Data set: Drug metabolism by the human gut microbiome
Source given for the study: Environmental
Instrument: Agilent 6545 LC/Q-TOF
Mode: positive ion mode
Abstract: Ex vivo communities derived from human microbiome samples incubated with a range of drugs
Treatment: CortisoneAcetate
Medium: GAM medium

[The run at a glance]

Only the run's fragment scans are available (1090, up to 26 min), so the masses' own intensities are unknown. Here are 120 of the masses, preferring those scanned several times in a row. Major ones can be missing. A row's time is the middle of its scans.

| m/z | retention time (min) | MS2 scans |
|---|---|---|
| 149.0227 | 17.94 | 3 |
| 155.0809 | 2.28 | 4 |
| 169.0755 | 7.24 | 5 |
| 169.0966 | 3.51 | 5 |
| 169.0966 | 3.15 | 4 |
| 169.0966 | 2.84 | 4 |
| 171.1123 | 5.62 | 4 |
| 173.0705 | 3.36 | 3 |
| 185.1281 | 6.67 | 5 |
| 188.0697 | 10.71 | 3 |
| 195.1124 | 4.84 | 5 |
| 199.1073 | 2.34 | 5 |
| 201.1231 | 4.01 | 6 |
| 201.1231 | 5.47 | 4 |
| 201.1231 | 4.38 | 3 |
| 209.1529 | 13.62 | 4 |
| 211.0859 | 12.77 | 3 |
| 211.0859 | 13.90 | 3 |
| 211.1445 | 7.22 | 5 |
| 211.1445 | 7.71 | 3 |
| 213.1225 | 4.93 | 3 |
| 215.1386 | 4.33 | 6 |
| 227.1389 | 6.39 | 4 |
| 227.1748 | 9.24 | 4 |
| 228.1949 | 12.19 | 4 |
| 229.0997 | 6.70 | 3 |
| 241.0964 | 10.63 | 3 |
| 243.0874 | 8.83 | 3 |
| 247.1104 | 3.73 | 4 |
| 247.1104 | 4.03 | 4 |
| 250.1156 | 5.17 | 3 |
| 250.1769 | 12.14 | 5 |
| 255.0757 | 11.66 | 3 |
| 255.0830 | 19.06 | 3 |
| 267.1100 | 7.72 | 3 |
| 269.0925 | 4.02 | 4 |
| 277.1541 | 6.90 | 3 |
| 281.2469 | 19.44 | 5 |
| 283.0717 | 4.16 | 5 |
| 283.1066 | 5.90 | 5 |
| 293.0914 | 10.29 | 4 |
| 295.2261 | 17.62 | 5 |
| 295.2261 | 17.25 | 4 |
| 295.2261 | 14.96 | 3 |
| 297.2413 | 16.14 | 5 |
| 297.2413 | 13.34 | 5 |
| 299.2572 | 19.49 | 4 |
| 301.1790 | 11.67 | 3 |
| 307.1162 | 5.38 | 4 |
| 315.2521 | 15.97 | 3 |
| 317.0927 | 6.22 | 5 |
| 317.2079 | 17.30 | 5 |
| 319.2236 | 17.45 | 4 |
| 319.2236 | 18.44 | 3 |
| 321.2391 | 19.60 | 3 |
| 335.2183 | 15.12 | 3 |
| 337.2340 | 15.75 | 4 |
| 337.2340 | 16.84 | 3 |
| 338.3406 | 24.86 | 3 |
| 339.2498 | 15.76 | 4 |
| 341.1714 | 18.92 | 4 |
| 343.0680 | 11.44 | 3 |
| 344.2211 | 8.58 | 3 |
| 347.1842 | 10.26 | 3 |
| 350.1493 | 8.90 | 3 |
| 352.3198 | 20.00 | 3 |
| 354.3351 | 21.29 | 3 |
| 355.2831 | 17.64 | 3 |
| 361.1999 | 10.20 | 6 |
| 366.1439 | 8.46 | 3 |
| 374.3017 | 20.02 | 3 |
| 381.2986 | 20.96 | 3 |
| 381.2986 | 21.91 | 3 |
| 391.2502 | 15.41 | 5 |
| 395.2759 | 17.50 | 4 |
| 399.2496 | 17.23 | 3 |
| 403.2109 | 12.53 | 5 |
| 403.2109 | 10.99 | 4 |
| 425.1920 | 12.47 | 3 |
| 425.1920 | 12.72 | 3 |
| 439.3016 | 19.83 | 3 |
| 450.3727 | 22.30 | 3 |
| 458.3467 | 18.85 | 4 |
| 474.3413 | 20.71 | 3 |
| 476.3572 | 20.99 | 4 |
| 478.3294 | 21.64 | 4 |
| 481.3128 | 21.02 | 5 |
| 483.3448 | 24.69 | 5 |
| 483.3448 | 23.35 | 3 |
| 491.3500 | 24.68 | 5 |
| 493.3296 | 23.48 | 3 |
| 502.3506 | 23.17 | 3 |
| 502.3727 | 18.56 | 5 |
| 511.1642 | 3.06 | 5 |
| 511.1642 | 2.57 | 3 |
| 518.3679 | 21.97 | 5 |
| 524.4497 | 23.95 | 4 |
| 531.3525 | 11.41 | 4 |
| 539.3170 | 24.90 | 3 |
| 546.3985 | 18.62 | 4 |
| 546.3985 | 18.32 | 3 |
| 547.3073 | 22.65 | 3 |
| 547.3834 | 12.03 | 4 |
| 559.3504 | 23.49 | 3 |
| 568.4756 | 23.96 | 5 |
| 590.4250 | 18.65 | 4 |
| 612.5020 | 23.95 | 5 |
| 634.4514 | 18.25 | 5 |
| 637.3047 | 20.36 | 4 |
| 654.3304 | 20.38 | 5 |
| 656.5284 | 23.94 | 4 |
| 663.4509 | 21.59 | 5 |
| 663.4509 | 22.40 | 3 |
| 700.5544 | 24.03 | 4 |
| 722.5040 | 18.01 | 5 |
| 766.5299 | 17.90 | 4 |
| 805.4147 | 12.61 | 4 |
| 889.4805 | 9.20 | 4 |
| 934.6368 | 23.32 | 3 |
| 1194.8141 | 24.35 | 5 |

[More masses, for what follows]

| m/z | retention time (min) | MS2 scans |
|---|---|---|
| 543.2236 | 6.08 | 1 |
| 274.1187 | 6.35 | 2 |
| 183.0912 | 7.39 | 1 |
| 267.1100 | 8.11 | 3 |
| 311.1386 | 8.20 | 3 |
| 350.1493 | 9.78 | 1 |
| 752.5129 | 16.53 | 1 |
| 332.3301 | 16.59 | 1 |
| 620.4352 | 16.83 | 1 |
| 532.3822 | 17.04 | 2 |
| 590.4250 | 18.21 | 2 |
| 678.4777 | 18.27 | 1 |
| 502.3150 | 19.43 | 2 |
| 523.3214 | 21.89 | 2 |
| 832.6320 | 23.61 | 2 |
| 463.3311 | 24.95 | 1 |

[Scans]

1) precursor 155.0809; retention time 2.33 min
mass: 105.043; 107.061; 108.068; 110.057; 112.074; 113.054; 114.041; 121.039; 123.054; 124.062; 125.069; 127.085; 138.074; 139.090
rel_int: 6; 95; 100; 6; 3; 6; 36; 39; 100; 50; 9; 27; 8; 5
Neutral losses: CH2O (formaldehyde) to 125.069, CH4O (methanol) to 123.054. Level 3: C7H10N2O2 | [M+H]+ | COCc1c[n+]([O-])c(C)cn1 or isomer

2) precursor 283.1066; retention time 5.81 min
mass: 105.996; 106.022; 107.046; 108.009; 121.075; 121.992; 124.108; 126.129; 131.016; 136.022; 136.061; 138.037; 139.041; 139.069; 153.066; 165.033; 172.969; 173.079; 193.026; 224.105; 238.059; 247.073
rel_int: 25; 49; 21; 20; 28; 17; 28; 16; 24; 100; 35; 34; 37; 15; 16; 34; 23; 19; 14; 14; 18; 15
[M+Na]+ of C14H16N2O3; probably cyclo(tyrosyl-prolyl), O=C1NC(Cc2ccc(O)cc2)C(=O)N2CCCC12 or a near isomer. Likely class: Carboxylic acids and derivatives. Another ion of the same compound would help confirm this.

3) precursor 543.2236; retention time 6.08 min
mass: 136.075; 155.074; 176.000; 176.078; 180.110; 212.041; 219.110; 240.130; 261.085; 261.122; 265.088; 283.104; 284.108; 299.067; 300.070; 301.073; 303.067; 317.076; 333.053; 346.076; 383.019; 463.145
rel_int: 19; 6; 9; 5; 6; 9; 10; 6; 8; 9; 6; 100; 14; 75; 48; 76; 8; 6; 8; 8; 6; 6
[2M+Na]+ of C14H16N2O3; probably cyclo(tyrosyl-prolyl), O=C1NC(Cc2ccc(O)cc2)C(=O)N2CCCC12 or a near isomer. Another ion of the same compound would help confirm this.

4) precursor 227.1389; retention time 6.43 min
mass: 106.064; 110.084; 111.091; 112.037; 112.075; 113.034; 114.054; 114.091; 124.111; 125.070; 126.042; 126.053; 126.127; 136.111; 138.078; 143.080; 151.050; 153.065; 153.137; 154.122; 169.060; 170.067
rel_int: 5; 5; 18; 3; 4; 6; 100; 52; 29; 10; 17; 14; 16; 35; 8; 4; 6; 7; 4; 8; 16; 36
Fragments: 136.111 C9H14N+, 114.091 C6H12NO+, 114.054 C5H8NO2+. [M+H]+ of C11H18N2O3; a weak lead is cyclo(L-Leu-L-4-Hyp), CC(C)CC1NC(=O)C2CC(O)CN2C1=O or something close to it.
Ranked candidates for C11H18N2O3 [M+H]+: cyclo(L-Leu-L-4-Hyp), CC(C)CC1NC(=O)C2CC(O)CN2C1=O, p=0.09 | CC(C)CC1NC(=O)C2C(O)CCN2C1=O, p=0.05 | something else, p=0.86

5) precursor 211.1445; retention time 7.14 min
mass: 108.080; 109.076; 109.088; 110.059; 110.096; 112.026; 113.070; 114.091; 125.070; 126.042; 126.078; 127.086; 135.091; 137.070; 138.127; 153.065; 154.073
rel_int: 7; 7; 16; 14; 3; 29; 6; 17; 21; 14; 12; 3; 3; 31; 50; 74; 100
Assigned ions: 153.065 C7H9N2O2+, 138.127 C9H16N+, 137.070 C7H9N2O+. [M+H]+ of C11H18N2O2; probably Cyclo(proline-leucine), CC(C)CC1NC(=O)C2CCCN2C1=O or a near isomer. Likely class: Carboxylic acids and derivatives.

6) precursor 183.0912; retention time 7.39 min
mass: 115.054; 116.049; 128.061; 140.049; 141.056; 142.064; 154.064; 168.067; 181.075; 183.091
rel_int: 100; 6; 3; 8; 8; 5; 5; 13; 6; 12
Assigned product ions: 142.064 C10H8N+, 140.049 C10H6N+, 116.049 C8H6N+, 115.054 C9H7+. C12H10N2, seen as [M+H]+. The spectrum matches Harman, Cc1nccc2c1[nH]c1ccccc12 (MSI level 2).

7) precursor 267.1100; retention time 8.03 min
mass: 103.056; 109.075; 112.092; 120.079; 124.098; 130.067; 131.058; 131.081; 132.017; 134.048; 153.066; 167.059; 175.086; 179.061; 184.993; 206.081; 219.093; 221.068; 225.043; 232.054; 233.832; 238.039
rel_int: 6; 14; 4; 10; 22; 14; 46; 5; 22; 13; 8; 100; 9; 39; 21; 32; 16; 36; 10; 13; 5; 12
Neutral losses: C2H6O to 221.068. [M+Na]+ of C14H16N2O2; probably cyclo(L-Phe-D-Pro), O=C1NC(Cc2ccccc2)C(=O)N2CCCC12 or a near isomer. Another ion of the same compound would help confirm this.

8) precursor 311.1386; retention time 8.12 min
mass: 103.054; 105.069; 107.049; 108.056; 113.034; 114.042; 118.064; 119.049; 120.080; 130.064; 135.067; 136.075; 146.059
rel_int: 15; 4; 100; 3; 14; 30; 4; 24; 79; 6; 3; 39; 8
Fragment formulas: 136.075 C8H10NO+, 120.080 C8H10N+, 119.049 C8H7O+, 113.034 C4H5N2O2+, 107.049 C7H7O+, 103.054 C8H7+. [M+H]+ of C18H18N2O3; probably cyclo(L-Tyr-Phe), O=C1NC(Cc2ccc(O)cc2)C(=O)NC1Cc1ccccc1 or a near isomer.

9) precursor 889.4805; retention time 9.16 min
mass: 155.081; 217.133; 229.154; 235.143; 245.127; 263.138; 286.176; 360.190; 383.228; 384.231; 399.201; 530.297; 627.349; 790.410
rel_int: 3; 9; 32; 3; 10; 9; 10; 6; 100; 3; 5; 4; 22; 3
Fragment formulas: 245.127 C14H17N2O2+, 229.154 C11H21N2O3+, 217.133 C13H17N2O+. [M+H]+ of C46H64N8O10; a weak lead is CCC(C)C(NC(=O)C1CCCN1C(=O)CNC(=O)C1CCCN1C(=O)C(Cc1ccccc1)NC(=O)C1CCCN1C(=O)C(Cc1ccc(O)cc1)NC(=O)C(N)C(C)C)C(=O)O or something close to it.
Ranked candidates for C46H64N8O10 [M+H]+: CCC(C)C(NC(=O)C1CCCN1C(=O)CNC(=O)C1CCCN1C(=O)C(Cc1ccccc1)NC(=O)C1CCCN1C(=O)C(Cc1ccc(O)cc1)NC(=O)C(N)C(C)C)C(=O)O, p=0.38 | something else, p=0.62

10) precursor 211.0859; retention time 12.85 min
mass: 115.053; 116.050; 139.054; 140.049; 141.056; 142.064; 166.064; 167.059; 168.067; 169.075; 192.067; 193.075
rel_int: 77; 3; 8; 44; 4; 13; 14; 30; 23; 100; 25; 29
Neutral losses: H2O to 193.075, C2H2O to 169.075, CH3NO to 166.064. Fragment formulas: 169.075 C11H9N2+, 115.053 C9H7+. [M+H]+ of C13H10N2O; a weak lead is 1-acetyl beta carboline, CC(=O)c1nccc2c1[nH]c1ccccc12 or something close to it.
Ranked candidates for C13H10N2O [M+H]+: 1-acetyl beta carboline, CC(=O)c1nccc2c1[nH]c1ccccc12, p=0.32 | 1-(1H-perimidin-2-yl)ethanone, CC(=O)C1=Nc2cccc3cccc(c23)N1, p=0.06 | 1-(9H-pyrido[3,4-b]indol-4-yl)ethanone, CC(=O)c1cncc2[nH]c3ccccc3c12, p=0.03 | something else, p=0.59

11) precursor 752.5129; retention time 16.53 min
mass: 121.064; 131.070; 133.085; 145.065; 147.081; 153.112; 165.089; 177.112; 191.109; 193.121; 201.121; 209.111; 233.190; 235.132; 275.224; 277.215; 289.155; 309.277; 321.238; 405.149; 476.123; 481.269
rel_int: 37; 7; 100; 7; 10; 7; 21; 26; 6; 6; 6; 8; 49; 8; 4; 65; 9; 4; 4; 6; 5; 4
Assigned ions: 277.215 C18H29O2+, 233.190 C16H25O+, 177.112 C8H17O4+, 147.081 C10H11O+, 133.085 C6H13O3+, 121.064 C8H9O+. [M+NH4]+ of C38H70O13; a weak lead is CC(C)(C)CC(C)(C)c1ccc(OCCOCCOCCOCCOCCOCCOCCOCCOCCOCCOCCOCCO)cc1 or something close to it.
Ranked candidates for C38H70O13 [M+NH4]+: CC(C)(C)CC(C)(C)c1ccc(OCCOCCOCCOCCOCCOCCOCCOCCOCCOCCOCCOCCO)cc1, p=0.42 | CCCCCCCCc1ccc(OCCOCCOCCOCCOCCOCCOCCOCCOCCOCCOCCOCCO)cc1, p=0.17 | something else, p=0.41

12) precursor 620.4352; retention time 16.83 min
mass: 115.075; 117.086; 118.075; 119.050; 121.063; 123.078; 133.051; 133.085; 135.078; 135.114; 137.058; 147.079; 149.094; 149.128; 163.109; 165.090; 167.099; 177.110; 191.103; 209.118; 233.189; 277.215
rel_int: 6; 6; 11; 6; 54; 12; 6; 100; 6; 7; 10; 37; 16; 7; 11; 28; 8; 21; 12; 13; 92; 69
Assigned ions: 277.215 C18H29O2+, 233.189 C16H25O+, 165.090 C10H13O2+, 147.079 C10H11O+, 133.085 C6H13O3+, 121.063 C8H9O+. [M+NH4]+ of C32H58O10; a weak lead is CCCCCCCCc1ccc(OCCOCCOCCOCCOCCOCCOCCOCCOCCO)cc1 or something close to it. Likely class: Benzene and substituted derivatives.

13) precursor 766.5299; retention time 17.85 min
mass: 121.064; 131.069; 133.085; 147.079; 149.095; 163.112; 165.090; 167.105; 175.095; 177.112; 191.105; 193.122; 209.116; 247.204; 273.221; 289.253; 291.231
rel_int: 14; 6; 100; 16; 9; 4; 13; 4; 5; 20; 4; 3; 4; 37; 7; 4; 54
Assigned product ions: 291.231 C19H31O2+, 247.204 C17H27O+, 177.112 C8H17O4+, 147.079 C10H11O+, 133.085 C6H13O3+, 121.064 C8H9O+. [M+NH4]+ of C39H72O13; a weak lead is CCCCCCCCCc1ccc(OCCOCCOCCOCCOCCOCCOCCOCCOCCOCCOCCOCCO)cc1 or something close to it.
Ranked candidates for C39H72O13 [M+NH4]+: CCCCCCCCCc1ccc(OCCOCCOCCOCCOCCOCCOCCOCCOCCOCCOCCOCCO)cc1, p=0.36 | CCC(C)CCC(CC)c1ccc(OCCOCCOCCOCCOCCOCCOCCOCCOCCOCCOCCOCCO)cc1, p=0.04 | CCCCCCC(C)(C)c1ccc(OCCOCCOCCOCCOCCOCCOCCOCCOCCOCCOCCOCCO)cc1, p=0.03 | something else, p=0.57

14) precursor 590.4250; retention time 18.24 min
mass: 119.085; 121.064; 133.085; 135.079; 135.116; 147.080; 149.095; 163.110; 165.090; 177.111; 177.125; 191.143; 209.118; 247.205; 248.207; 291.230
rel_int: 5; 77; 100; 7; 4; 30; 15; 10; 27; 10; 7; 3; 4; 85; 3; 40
Assigned ions: 291.230 C19H31O2+, 247.205 C17H27O+, 147.080 C10H11O+, 121.064 C8H9O+. [M+NH4]+ of C31H56O9; a weak lead is CCCCCCCCCc1ccc(OCCOCCOCCOCCOCCOCCOCCOCCO)cc1 or something close to it.
Ranked candidates for C31H56O9 [M+NH4]+: CCCCCCCCCc1ccc(OCCOCCOCCOCCOCCOCCOCCOCCO)cc1, p=0.32 | CCCCCCC(C)(C)c1ccc(OCCOCCOCCOCCOCCOCCOCCOCCO)cc1, p=0.06 | CCC(C)CCC(CC)c1ccc(OCCOCCOCCOCCOCCOCCOCCOCCO)cc1, p=0.04 | CCCCC(CCCC)c1ccc(OCCOCCOCCOCCOCCOCCOCCOCCO)cc1, p=0.04 | CCCCCC(C)(CC)c1ccc(OCCOCCOCCOCCOCCOCCOCCOCCO)cc1, p=0.03 | something else, p=0.51

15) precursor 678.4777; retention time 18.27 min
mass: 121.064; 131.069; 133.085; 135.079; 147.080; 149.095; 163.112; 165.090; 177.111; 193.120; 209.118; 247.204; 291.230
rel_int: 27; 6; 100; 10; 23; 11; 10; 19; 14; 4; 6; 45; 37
Assigned product ions: 291.230 C19H31O2+, 247.204 C17H27O+, 133.085 C6H13O3+. [M+NH4]+ of C35H64O11; a weak lead is CCCCCCCCCc1ccc(OCCOCCOCCOCCOCCOCCOCCOCCOCCOCCO)cc1 or something close to it. Likely class: Phenol ethers.
Ranked candidates for C35H64O11 [M+NH4]+: CCCCCCCCCc1ccc(OCCOCCOCCOCCOCCOCCOCCOCCOCCOCCO)cc1, p=0.29 | CC(C)CC(C)CC(C)c1ccc(OCCOCCOCCOCCOCCOCCOCCOCCOCCOCCO)cc1, p=0.06 | CCC(C)CCC(CC)c1ccc(OCCOCCOCCOCCOCCOCCOCCOCCOCCOCCO)cc1, p=0.06 | CCCCCCC(C)(C)c1ccc(OCCOCCOCCOCCOCCOCCOCCOCCOCCOCCO)cc1, p=0.04 | CC(C)CCCCCCc1ccc(OCCOCCOCCOCCOCCOCCOCCOCCOCCOCCO)cc1, p=0.03 | something else, p=0.52

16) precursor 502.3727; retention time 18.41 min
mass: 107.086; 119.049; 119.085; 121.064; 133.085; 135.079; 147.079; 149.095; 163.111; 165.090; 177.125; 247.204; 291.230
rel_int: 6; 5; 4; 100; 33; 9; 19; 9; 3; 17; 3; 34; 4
Peaks explained: 247.204 C17H27O+, 165.090 C10H13O2+, 147.079 C10H11O+, 121.064 C8H9O+. Tentatively CCCCCCCCCc1ccc(OCCOCCOCCOCCOCCOCCO)cc1 (C27H48O7, [M+NH4]+).
Ranked candidates for C27H48O7 [M+NH4]+: CCCCCCCCCc1ccc(OCCOCCOCCOCCOCCOCCO)cc1, p=0.64 | something else, p=0.36

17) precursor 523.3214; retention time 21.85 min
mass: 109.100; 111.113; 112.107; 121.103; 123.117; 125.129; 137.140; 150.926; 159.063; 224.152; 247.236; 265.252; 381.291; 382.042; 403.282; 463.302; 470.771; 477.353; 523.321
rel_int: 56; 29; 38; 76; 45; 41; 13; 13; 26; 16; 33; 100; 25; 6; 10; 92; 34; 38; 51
[M+Na]+ of C27H48O8; a weak lead is 2,3-diacetyloxypropyl 10-acetyloxyoctadecanoate, CCCCCCCCC(CCCCCCCCC(=O)OCC(COC(C)=O)OC(C)=O)OC(C)=O or something close to it. Another ion of the same compound would help confirm this.

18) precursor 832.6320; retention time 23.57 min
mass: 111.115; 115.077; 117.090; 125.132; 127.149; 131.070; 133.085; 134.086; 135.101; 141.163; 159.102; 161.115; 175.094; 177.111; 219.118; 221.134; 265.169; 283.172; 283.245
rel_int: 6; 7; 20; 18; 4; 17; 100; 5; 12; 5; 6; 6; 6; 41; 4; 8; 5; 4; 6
Assigned ions: 177.111 C8H17O4+, 133.085 C6H13O3+, 117.090 C6H13O2+. [M+NH4]+ of C42H86O14; a weak lead is CCCCCCCCCCCCCCCCOCCOCCOCCOCCOCCOCCOCCOCCOCCOCCOCCOCCOCCO or something close to it.

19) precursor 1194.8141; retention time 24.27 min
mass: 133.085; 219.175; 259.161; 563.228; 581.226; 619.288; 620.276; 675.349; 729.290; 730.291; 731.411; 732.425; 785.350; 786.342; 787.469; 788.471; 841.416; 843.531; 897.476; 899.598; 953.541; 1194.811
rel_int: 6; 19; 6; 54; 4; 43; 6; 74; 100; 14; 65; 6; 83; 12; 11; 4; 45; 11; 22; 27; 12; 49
Peaks explained: 899.598 C56H83O9+, 841.416 C49H61O12+, 785.350 C45H53O12+, 731.411 C44H59O9+, 729.290 C41H45O12+, 675.349 C40H51O9+. Likely Antioxidant 1010, CC(C)(C)c1cc(CCC(=O)OCC(COC(=O)CCc2cc(C(C)(C)C)c(O)c(C(C)(C)C)c2)(COC(=O)CCc2cc(C(C)(C)C)c(O)c(C(C)(C)C)c2)COC(=O)CCc2cc(C(C)(C)C)c(O)c(C(C)(C)C)c2)cc(C(C)(C)C)c1O (C73H108O12, [M+NH4]+).

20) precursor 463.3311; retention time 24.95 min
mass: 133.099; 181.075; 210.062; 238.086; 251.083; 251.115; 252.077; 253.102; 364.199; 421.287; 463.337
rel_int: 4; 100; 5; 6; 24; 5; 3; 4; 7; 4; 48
[M+H]+ of C30H42N2O2; a weak lead is 1,4-bis(octylamino)anthracene-9,10-dione, CCCCCCCCNc1ccc(NCCCCCCCC)c2c1C(=O)c1ccccc1C2=O or something close to it. Likely class: Anthracenes. This scan alone may not settle the call.
Ranked candidates for C30H42N2O2 [M+H]+: 1,4-bis(octylamino)anthracene-9,10-dione, CCCCCCCCNc1ccc(NCCCCCCCC)c2c1C(=O)c1ccccc1C2=O, p=0.21 | 1,4-bis(2-ethylhexylamino)anthracene-9,10-dione, CCCCC(CC)CNc1ccc(NCC(CC)CCCC)c2c1C(=O)c1ccccc1C2=O, p=0.21 | something else, p=0.58

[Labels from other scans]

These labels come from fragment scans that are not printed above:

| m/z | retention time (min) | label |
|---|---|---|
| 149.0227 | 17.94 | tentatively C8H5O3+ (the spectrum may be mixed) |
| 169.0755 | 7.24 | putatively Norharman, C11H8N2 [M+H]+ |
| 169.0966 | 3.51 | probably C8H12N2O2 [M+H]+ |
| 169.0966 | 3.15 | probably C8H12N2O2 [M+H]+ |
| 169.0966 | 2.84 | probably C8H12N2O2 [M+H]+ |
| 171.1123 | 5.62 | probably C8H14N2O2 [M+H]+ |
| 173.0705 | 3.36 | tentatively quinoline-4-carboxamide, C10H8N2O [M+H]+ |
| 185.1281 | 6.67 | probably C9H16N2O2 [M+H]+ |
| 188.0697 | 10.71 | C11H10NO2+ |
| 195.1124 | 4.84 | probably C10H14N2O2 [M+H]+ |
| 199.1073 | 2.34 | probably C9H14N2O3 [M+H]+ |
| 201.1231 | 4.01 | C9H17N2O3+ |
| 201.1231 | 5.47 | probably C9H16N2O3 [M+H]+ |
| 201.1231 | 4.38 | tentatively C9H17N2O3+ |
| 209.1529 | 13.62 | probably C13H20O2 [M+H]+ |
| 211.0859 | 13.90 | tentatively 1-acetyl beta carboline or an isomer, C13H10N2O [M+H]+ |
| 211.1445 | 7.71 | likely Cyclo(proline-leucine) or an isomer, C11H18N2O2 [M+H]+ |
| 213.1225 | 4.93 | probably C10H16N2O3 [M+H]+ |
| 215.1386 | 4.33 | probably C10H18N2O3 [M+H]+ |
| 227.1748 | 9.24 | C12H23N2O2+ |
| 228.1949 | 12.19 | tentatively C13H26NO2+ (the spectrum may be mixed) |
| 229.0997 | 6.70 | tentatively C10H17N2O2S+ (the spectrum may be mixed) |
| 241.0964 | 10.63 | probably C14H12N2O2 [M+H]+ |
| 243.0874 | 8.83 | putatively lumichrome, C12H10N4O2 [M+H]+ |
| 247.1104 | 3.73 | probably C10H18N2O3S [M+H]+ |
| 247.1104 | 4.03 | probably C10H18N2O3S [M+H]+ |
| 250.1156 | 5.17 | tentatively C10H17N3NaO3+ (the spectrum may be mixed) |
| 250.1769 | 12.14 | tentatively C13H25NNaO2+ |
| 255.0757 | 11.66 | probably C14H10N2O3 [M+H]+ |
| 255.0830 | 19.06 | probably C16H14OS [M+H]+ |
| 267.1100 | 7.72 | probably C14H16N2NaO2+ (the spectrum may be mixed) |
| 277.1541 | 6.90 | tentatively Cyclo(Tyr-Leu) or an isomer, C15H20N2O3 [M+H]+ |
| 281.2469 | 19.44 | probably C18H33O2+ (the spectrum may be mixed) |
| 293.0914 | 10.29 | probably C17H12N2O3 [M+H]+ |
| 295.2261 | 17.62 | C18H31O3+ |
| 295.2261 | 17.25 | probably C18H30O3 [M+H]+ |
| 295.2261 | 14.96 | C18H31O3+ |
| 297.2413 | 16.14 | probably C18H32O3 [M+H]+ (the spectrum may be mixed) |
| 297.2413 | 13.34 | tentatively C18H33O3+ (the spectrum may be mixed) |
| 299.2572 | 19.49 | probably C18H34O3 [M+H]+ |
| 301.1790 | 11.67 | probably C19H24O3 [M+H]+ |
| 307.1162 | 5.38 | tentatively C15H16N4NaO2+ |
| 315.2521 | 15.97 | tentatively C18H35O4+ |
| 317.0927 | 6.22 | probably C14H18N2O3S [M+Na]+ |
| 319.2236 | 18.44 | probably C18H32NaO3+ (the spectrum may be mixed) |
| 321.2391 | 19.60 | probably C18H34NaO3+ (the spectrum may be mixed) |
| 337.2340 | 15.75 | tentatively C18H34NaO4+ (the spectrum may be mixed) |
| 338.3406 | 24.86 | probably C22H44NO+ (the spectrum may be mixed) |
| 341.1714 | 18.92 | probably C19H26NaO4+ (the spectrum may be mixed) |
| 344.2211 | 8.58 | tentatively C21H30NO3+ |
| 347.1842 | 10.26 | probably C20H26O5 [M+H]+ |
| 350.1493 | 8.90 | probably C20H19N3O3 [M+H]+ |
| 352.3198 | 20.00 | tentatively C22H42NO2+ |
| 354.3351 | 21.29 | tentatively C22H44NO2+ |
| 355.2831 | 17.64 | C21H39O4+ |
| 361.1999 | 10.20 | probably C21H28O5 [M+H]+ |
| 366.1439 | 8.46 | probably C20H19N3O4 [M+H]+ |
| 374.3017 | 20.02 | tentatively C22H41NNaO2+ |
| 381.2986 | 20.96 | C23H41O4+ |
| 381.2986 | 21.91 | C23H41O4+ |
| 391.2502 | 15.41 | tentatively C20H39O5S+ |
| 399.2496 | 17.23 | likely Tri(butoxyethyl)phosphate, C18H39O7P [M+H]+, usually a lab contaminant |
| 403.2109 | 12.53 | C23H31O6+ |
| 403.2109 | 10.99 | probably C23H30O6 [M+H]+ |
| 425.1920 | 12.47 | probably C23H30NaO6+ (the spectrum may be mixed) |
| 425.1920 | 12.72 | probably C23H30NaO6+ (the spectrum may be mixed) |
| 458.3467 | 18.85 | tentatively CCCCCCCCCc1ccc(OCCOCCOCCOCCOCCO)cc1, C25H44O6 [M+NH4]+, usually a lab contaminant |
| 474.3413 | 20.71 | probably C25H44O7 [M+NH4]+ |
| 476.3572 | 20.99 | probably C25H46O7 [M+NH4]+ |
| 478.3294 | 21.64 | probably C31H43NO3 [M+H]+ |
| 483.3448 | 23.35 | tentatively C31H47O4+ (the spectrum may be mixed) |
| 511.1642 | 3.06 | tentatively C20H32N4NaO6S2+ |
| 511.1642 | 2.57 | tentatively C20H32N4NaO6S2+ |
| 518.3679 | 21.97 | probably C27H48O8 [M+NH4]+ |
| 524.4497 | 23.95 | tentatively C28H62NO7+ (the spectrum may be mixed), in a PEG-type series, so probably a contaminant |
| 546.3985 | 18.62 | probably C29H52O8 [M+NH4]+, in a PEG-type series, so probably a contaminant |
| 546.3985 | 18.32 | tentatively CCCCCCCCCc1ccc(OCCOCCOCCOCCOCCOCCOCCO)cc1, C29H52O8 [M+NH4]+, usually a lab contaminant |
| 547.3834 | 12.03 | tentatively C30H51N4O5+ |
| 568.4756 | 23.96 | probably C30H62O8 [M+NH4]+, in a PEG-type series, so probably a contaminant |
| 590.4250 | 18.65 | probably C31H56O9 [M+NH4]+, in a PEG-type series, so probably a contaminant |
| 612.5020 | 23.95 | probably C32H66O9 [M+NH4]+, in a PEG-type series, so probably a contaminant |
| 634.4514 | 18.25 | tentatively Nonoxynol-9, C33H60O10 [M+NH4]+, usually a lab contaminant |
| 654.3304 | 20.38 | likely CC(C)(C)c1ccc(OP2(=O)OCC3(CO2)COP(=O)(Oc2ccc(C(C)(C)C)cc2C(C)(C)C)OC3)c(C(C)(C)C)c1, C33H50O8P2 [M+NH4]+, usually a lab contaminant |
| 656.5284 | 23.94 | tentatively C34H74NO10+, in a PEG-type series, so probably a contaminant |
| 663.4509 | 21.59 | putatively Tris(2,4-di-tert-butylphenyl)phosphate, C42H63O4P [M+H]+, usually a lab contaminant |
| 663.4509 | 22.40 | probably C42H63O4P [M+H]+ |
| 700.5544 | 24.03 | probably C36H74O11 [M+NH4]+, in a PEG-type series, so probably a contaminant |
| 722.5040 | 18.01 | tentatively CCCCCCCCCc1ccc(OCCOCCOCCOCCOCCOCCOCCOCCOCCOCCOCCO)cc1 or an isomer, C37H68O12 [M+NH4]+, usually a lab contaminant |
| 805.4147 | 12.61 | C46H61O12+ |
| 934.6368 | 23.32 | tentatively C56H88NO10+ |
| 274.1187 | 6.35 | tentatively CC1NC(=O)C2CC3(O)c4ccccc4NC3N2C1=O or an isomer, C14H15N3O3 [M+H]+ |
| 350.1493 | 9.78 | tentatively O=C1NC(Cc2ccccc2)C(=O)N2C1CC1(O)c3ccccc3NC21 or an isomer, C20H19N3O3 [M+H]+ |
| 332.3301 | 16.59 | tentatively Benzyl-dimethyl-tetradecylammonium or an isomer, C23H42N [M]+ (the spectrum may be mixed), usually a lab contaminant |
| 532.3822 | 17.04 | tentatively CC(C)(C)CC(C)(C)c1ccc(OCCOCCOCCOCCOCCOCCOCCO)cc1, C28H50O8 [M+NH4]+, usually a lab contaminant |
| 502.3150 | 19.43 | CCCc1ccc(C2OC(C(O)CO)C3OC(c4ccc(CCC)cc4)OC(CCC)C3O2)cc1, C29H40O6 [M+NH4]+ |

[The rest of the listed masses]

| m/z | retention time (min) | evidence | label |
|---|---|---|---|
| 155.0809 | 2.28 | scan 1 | tentatively COCc1c[n+]([O-])c(C)cn1 or an isomer, C7H10N2O2 [M+H]+ |
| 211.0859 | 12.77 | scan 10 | tentatively 1-acetyl beta carboline or an isomer, C13H10N2O [M+H]+ |
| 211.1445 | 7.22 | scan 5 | likely Cyclo(proline-leucine) or an isomer, C11H18N2O2 [M+H]+ |
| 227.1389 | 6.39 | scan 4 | tentatively cyclo(L-Leu-L-4-Hyp) or an isomer, C11H18N2O3 [M+H]+ |
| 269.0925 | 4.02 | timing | probably [M+Na]+ of the molecule that gives 247.1104 (C10H18N2O3S) |
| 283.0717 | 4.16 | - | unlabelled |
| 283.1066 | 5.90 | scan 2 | likely cyclo(tyrosyl-prolyl) or an isomer, C14H16N2O3 [M+Na]+ |
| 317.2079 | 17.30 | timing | probably [M+Na]+ of the molecule that gives 295.2261 (C18H30O3) |
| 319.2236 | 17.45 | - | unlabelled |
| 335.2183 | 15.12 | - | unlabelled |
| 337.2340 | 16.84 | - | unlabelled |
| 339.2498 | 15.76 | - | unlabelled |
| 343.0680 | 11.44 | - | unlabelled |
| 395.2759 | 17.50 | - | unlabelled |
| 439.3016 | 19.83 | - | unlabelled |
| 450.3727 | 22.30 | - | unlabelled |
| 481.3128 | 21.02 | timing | probably [M+Na]+ of the molecule that gives 476.3572 (C25H46O7) |
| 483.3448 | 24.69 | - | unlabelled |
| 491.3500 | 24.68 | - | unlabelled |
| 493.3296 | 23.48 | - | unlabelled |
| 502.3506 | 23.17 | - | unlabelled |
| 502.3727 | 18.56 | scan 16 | tentatively CCCCCCCCCc1ccc(OCCOCCOCCOCCOCCOCCO)cc1, C27H48O7 [M+NH4]+, usually a lab contaminant |
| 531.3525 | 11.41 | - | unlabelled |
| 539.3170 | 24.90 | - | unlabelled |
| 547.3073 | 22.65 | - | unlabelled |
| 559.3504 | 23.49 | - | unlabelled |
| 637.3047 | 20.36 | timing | probably [M+H]+ of the molecule that gives 654.3304 (C33H50O8P2), usually a lab contaminant |
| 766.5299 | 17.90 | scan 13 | tentatively CCCCCCCCCc1ccc(OCCOCCOCCOCCOCCOCCOCCOCCOCCOCCOCCOCCO)cc1 or an isomer, C39H72O13 [M+NH4]+, usually a lab contaminant |
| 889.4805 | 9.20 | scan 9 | tentatively CCC(C)C(NC(=O)C1CCCN1C(=O)CNC(=O)C1CCCN1C(=O)C(Cc1ccccc1)NC(=O)C1CCCN1C(=O)C(Cc1ccc(O)cc1)NC(=O)C(N)C(C)C)C(=O)O or an isomer, C46H64N8O10 [M+H]+ |
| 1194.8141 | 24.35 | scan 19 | likely Antioxidant 1010, C73H108O12 [M+NH4]+, usually a lab contaminant |
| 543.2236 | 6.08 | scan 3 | likely cyclo(tyrosyl-prolyl) or an isomer, C14H16N2O3 [2M+Na]+ |
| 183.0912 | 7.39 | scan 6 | putatively Harman, C12H10N2 [M+H]+ |
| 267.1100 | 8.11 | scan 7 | likely cyclo(L-Phe-D-Pro) or an isomer, C14H16N2O2 [M+Na]+ |
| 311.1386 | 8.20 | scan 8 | likely cyclo(L-Tyr-Phe) or an isomer, C18H18N2O3 [M+H]+ |
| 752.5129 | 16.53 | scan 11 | tentatively CC(C)(C)CC(C)(C)c1ccc(OCCOCCOCCOCCOCCOCCOCCOCCOCCOCCOCCOCCO)cc1 or an isomer, C38H70O13 [M+NH4]+, usually a lab contaminant |
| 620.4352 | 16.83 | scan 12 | tentatively CCCCCCCCc1ccc(OCCOCCOCCOCCOCCOCCOCCOCCOCCO)cc1 or an isomer, C32H58O10 [M+NH4]+, usually a lab contaminant |
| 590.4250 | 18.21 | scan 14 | tentatively CCCCCCCCCc1ccc(OCCOCCOCCOCCOCCOCCOCCOCCO)cc1 or an isomer, C31H56O9 [M+NH4]+, usually a lab contaminant |
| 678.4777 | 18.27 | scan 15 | tentatively CCCCCCCCCc1ccc(OCCOCCOCCOCCOCCOCCOCCOCCOCCOCCO)cc1 or an isomer, C35H64O11 [M+NH4]+, usually a lab contaminant |
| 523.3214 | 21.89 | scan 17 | tentatively 2,3-diacetyloxypropyl 10-acetyloxyoctadecanoate or an isomer, C27H48O8 [M+Na]+ |
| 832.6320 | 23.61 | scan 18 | tentatively CCCCCCCCCCCCCCCCOCCOCCOCCOCCOCCOCCOCCOCCOCCOCCOCCOCCOCCO or an isomer, C42H86O14 [M+NH4]+, usually a lab contaminant |
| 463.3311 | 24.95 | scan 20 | tentatively 1,4-bis(octylamino)anthracene-9,10-dione or an isomer, C30H42N2O2 [M+H]+, usually a lab contaminant |

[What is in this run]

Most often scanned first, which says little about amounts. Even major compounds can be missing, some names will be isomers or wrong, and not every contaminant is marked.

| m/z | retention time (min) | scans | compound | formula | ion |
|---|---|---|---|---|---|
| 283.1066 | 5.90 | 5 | likely cyclo(tyrosyl-prolyl) or an isomer | C14H16N2O3 | [M+Na]+ |
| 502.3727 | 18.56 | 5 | tentatively CCCCCCCCCc1ccc(OCCOCCOCCOCCOCCOCCO)cc1, usually a lab contaminant | C27H48O7 | [M+NH4]+ |
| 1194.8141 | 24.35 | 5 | likely Antioxidant 1010, usually a lab contaminant | C73H108O12 | [M+NH4]+ |
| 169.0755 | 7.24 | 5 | putatively Norharman | C11H8N2 | [M+H]+ |
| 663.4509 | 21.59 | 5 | putatively Tris(2,4-di-tert-butylphenyl)phosphate, usually a lab contaminant | C42H63O4P | [M+H]+ |
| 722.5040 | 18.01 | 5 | tentatively CCCCCCCCCc1ccc(OCCOCCOCCOCCOCCOCCOCCOCCOCCOCCOCCO)cc1 or an isomer, usually a lab contaminant | C37H68O12 | [M+NH4]+ |
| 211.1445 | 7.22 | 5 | likely Cyclo(proline-leucine) or an isomer | C11H18N2O2 | [M+H]+ |
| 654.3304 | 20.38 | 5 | likely CC(C)(C)c1ccc(OP2(=O)OCC3(CO2)COP(=O)(Oc2ccc(C(C)(C)C)cc2C(C)(C)C)OC3)c(C(C)(C)C)c1, usually a lab contaminant | C33H50O8P2 | [M+NH4]+ |
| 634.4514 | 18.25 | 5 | tentatively Nonoxynol-9, usually a lab contaminant | C33H60O10 | [M+NH4]+ |
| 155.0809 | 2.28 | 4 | tentatively COCc1c[n+]([O-])c(C)cn1 or an isomer | C7H10N2O2 | [M+H]+ |
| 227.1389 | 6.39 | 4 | tentatively cyclo(L-Leu-L-4-Hyp) or an isomer | C11H18N2O3 | [M+H]+ |
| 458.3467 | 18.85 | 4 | tentatively CCCCCCCCCc1ccc(OCCOCCOCCOCCOCCO)cc1, usually a lab contaminant | C25H44O6 | [M+NH4]+ |
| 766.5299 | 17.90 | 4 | tentatively CCCCCCCCCc1ccc(OCCOCCOCCOCCOCCOCCOCCOCCOCCOCCOCCOCCO)cc1 or an isomer, usually a lab contaminant | C39H72O13 | [M+NH4]+ |
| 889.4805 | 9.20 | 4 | tentatively CCC(C)C(NC(=O)C1CCCN1C(=O)CNC(=O)C1CCCN1C(=O)C(Cc1ccccc1)NC(=O)C1CCCN1C(=O)C(Cc1ccc(O)cc1)NC(=O)C(N)C(C)C)C(=O)O or an isomer | C46H64N8O10 | [M+H]+ |
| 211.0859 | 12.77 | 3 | tentatively 1-acetyl beta carboline or an isomer | C13H10N2O | [M+H]+ |
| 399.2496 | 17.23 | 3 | likely Tri(butoxyethyl)phosphate, usually a lab contaminant | C18H39O7P | [M+H]+ |
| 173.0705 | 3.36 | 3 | tentatively quinoline-4-carboxamide | C10H8N2O | [M+H]+ |
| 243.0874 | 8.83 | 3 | putatively lumichrome | C12H10N4O2 | [M+H]+ |
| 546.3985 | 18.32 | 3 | tentatively CCCCCCCCCc1ccc(OCCOCCOCCOCCOCCOCCOCCO)cc1, usually a lab contaminant | C29H52O8 | [M+NH4]+ |
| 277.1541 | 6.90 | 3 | tentatively Cyclo(Tyr-Leu) or an isomer | C15H20N2O3 | [M+H]+ |
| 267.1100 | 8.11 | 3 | likely cyclo(L-Phe-D-Pro) or an isomer | C14H16N2O2 | [M+Na]+ |
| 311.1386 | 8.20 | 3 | likely cyclo(L-Tyr-Phe) or an isomer | C18H18N2O3 | [M+H]+ |
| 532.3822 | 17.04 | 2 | tentatively CC(C)(C)CC(C)(C)c1ccc(OCCOCCOCCOCCOCCOCCOCCO)cc1, usually a lab contaminant | C28H50O8 | [M+NH4]+ |
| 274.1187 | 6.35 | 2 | tentatively CC1NC(=O)C2CC3(O)c4ccccc4NC3N2C1=O or an isomer | C14H15N3O3 | [M+H]+ |
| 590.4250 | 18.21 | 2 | tentatively CCCCCCCCCc1ccc(OCCOCCOCCOCCOCCOCCOCCOCCO)cc1 or an isomer, usually a lab contaminant | C31H56O9 | [M+NH4]+ |
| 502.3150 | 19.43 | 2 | CCCc1ccc(C2OC(C(O)CO)C3OC(c4ccc(CCC)cc4)OC(CCC)C3O2)cc1 | C29H40O6 | [M+NH4]+ |
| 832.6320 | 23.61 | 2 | tentatively CCCCCCCCCCCCCCCCOCCOCCOCCOCCOCCOCCOCCOCCOCCOCCOCCOCCOCCO or an isomer, usually a lab contaminant | C42H86O14 | [M+NH4]+ |
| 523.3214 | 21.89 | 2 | tentatively 2,3-diacetyloxypropyl 10-acetyloxyoctadecanoate or an isomer | C27H48O8 | [M+Na]+ |
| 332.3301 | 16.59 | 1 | tentatively Benzyl-dimethyl-tetradecylammonium or an isomer (the spectrum may be mixed), usually a lab contaminant | C23H42N | [M]+ |
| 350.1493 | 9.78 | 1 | tentatively O=C1NC(Cc2ccccc2)C(=O)N2C1CC1(O)c3ccccc3NC21 or an isomer | C20H19N3O3 | [M+H]+ |
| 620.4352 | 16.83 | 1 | tentatively CCCCCCCCc1ccc(OCCOCCOCCOCCOCCOCCOCCOCCOCCO)cc1 or an isomer, usually a lab contaminant | C32H58O10 | [M+NH4]+ |
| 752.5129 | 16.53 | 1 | tentatively CC(C)(C)CC(C)(C)c1ccc(OCCOCCOCCOCCOCCOCCOCCOCCOCCOCCOCCOCCO)cc1 or an isomer, usually a lab contaminant | C38H70O13 | [M+NH4]+ |
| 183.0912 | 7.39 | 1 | putatively Harman | C12H10N2 | [M+H]+ |
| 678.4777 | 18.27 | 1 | tentatively CCCCCCCCCc1ccc(OCCOCCOCCOCCOCCOCCOCCOCCOCCOCCO)cc1 or an isomer, usually a lab contaminant | C35H64O11 | [M+NH4]+ |
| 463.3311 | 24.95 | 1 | tentatively 1,4-bis(octylamino)anthracene-9,10-dione or an isomer, usually a lab contaminant | C30H42N2O2 | [M+H]+ |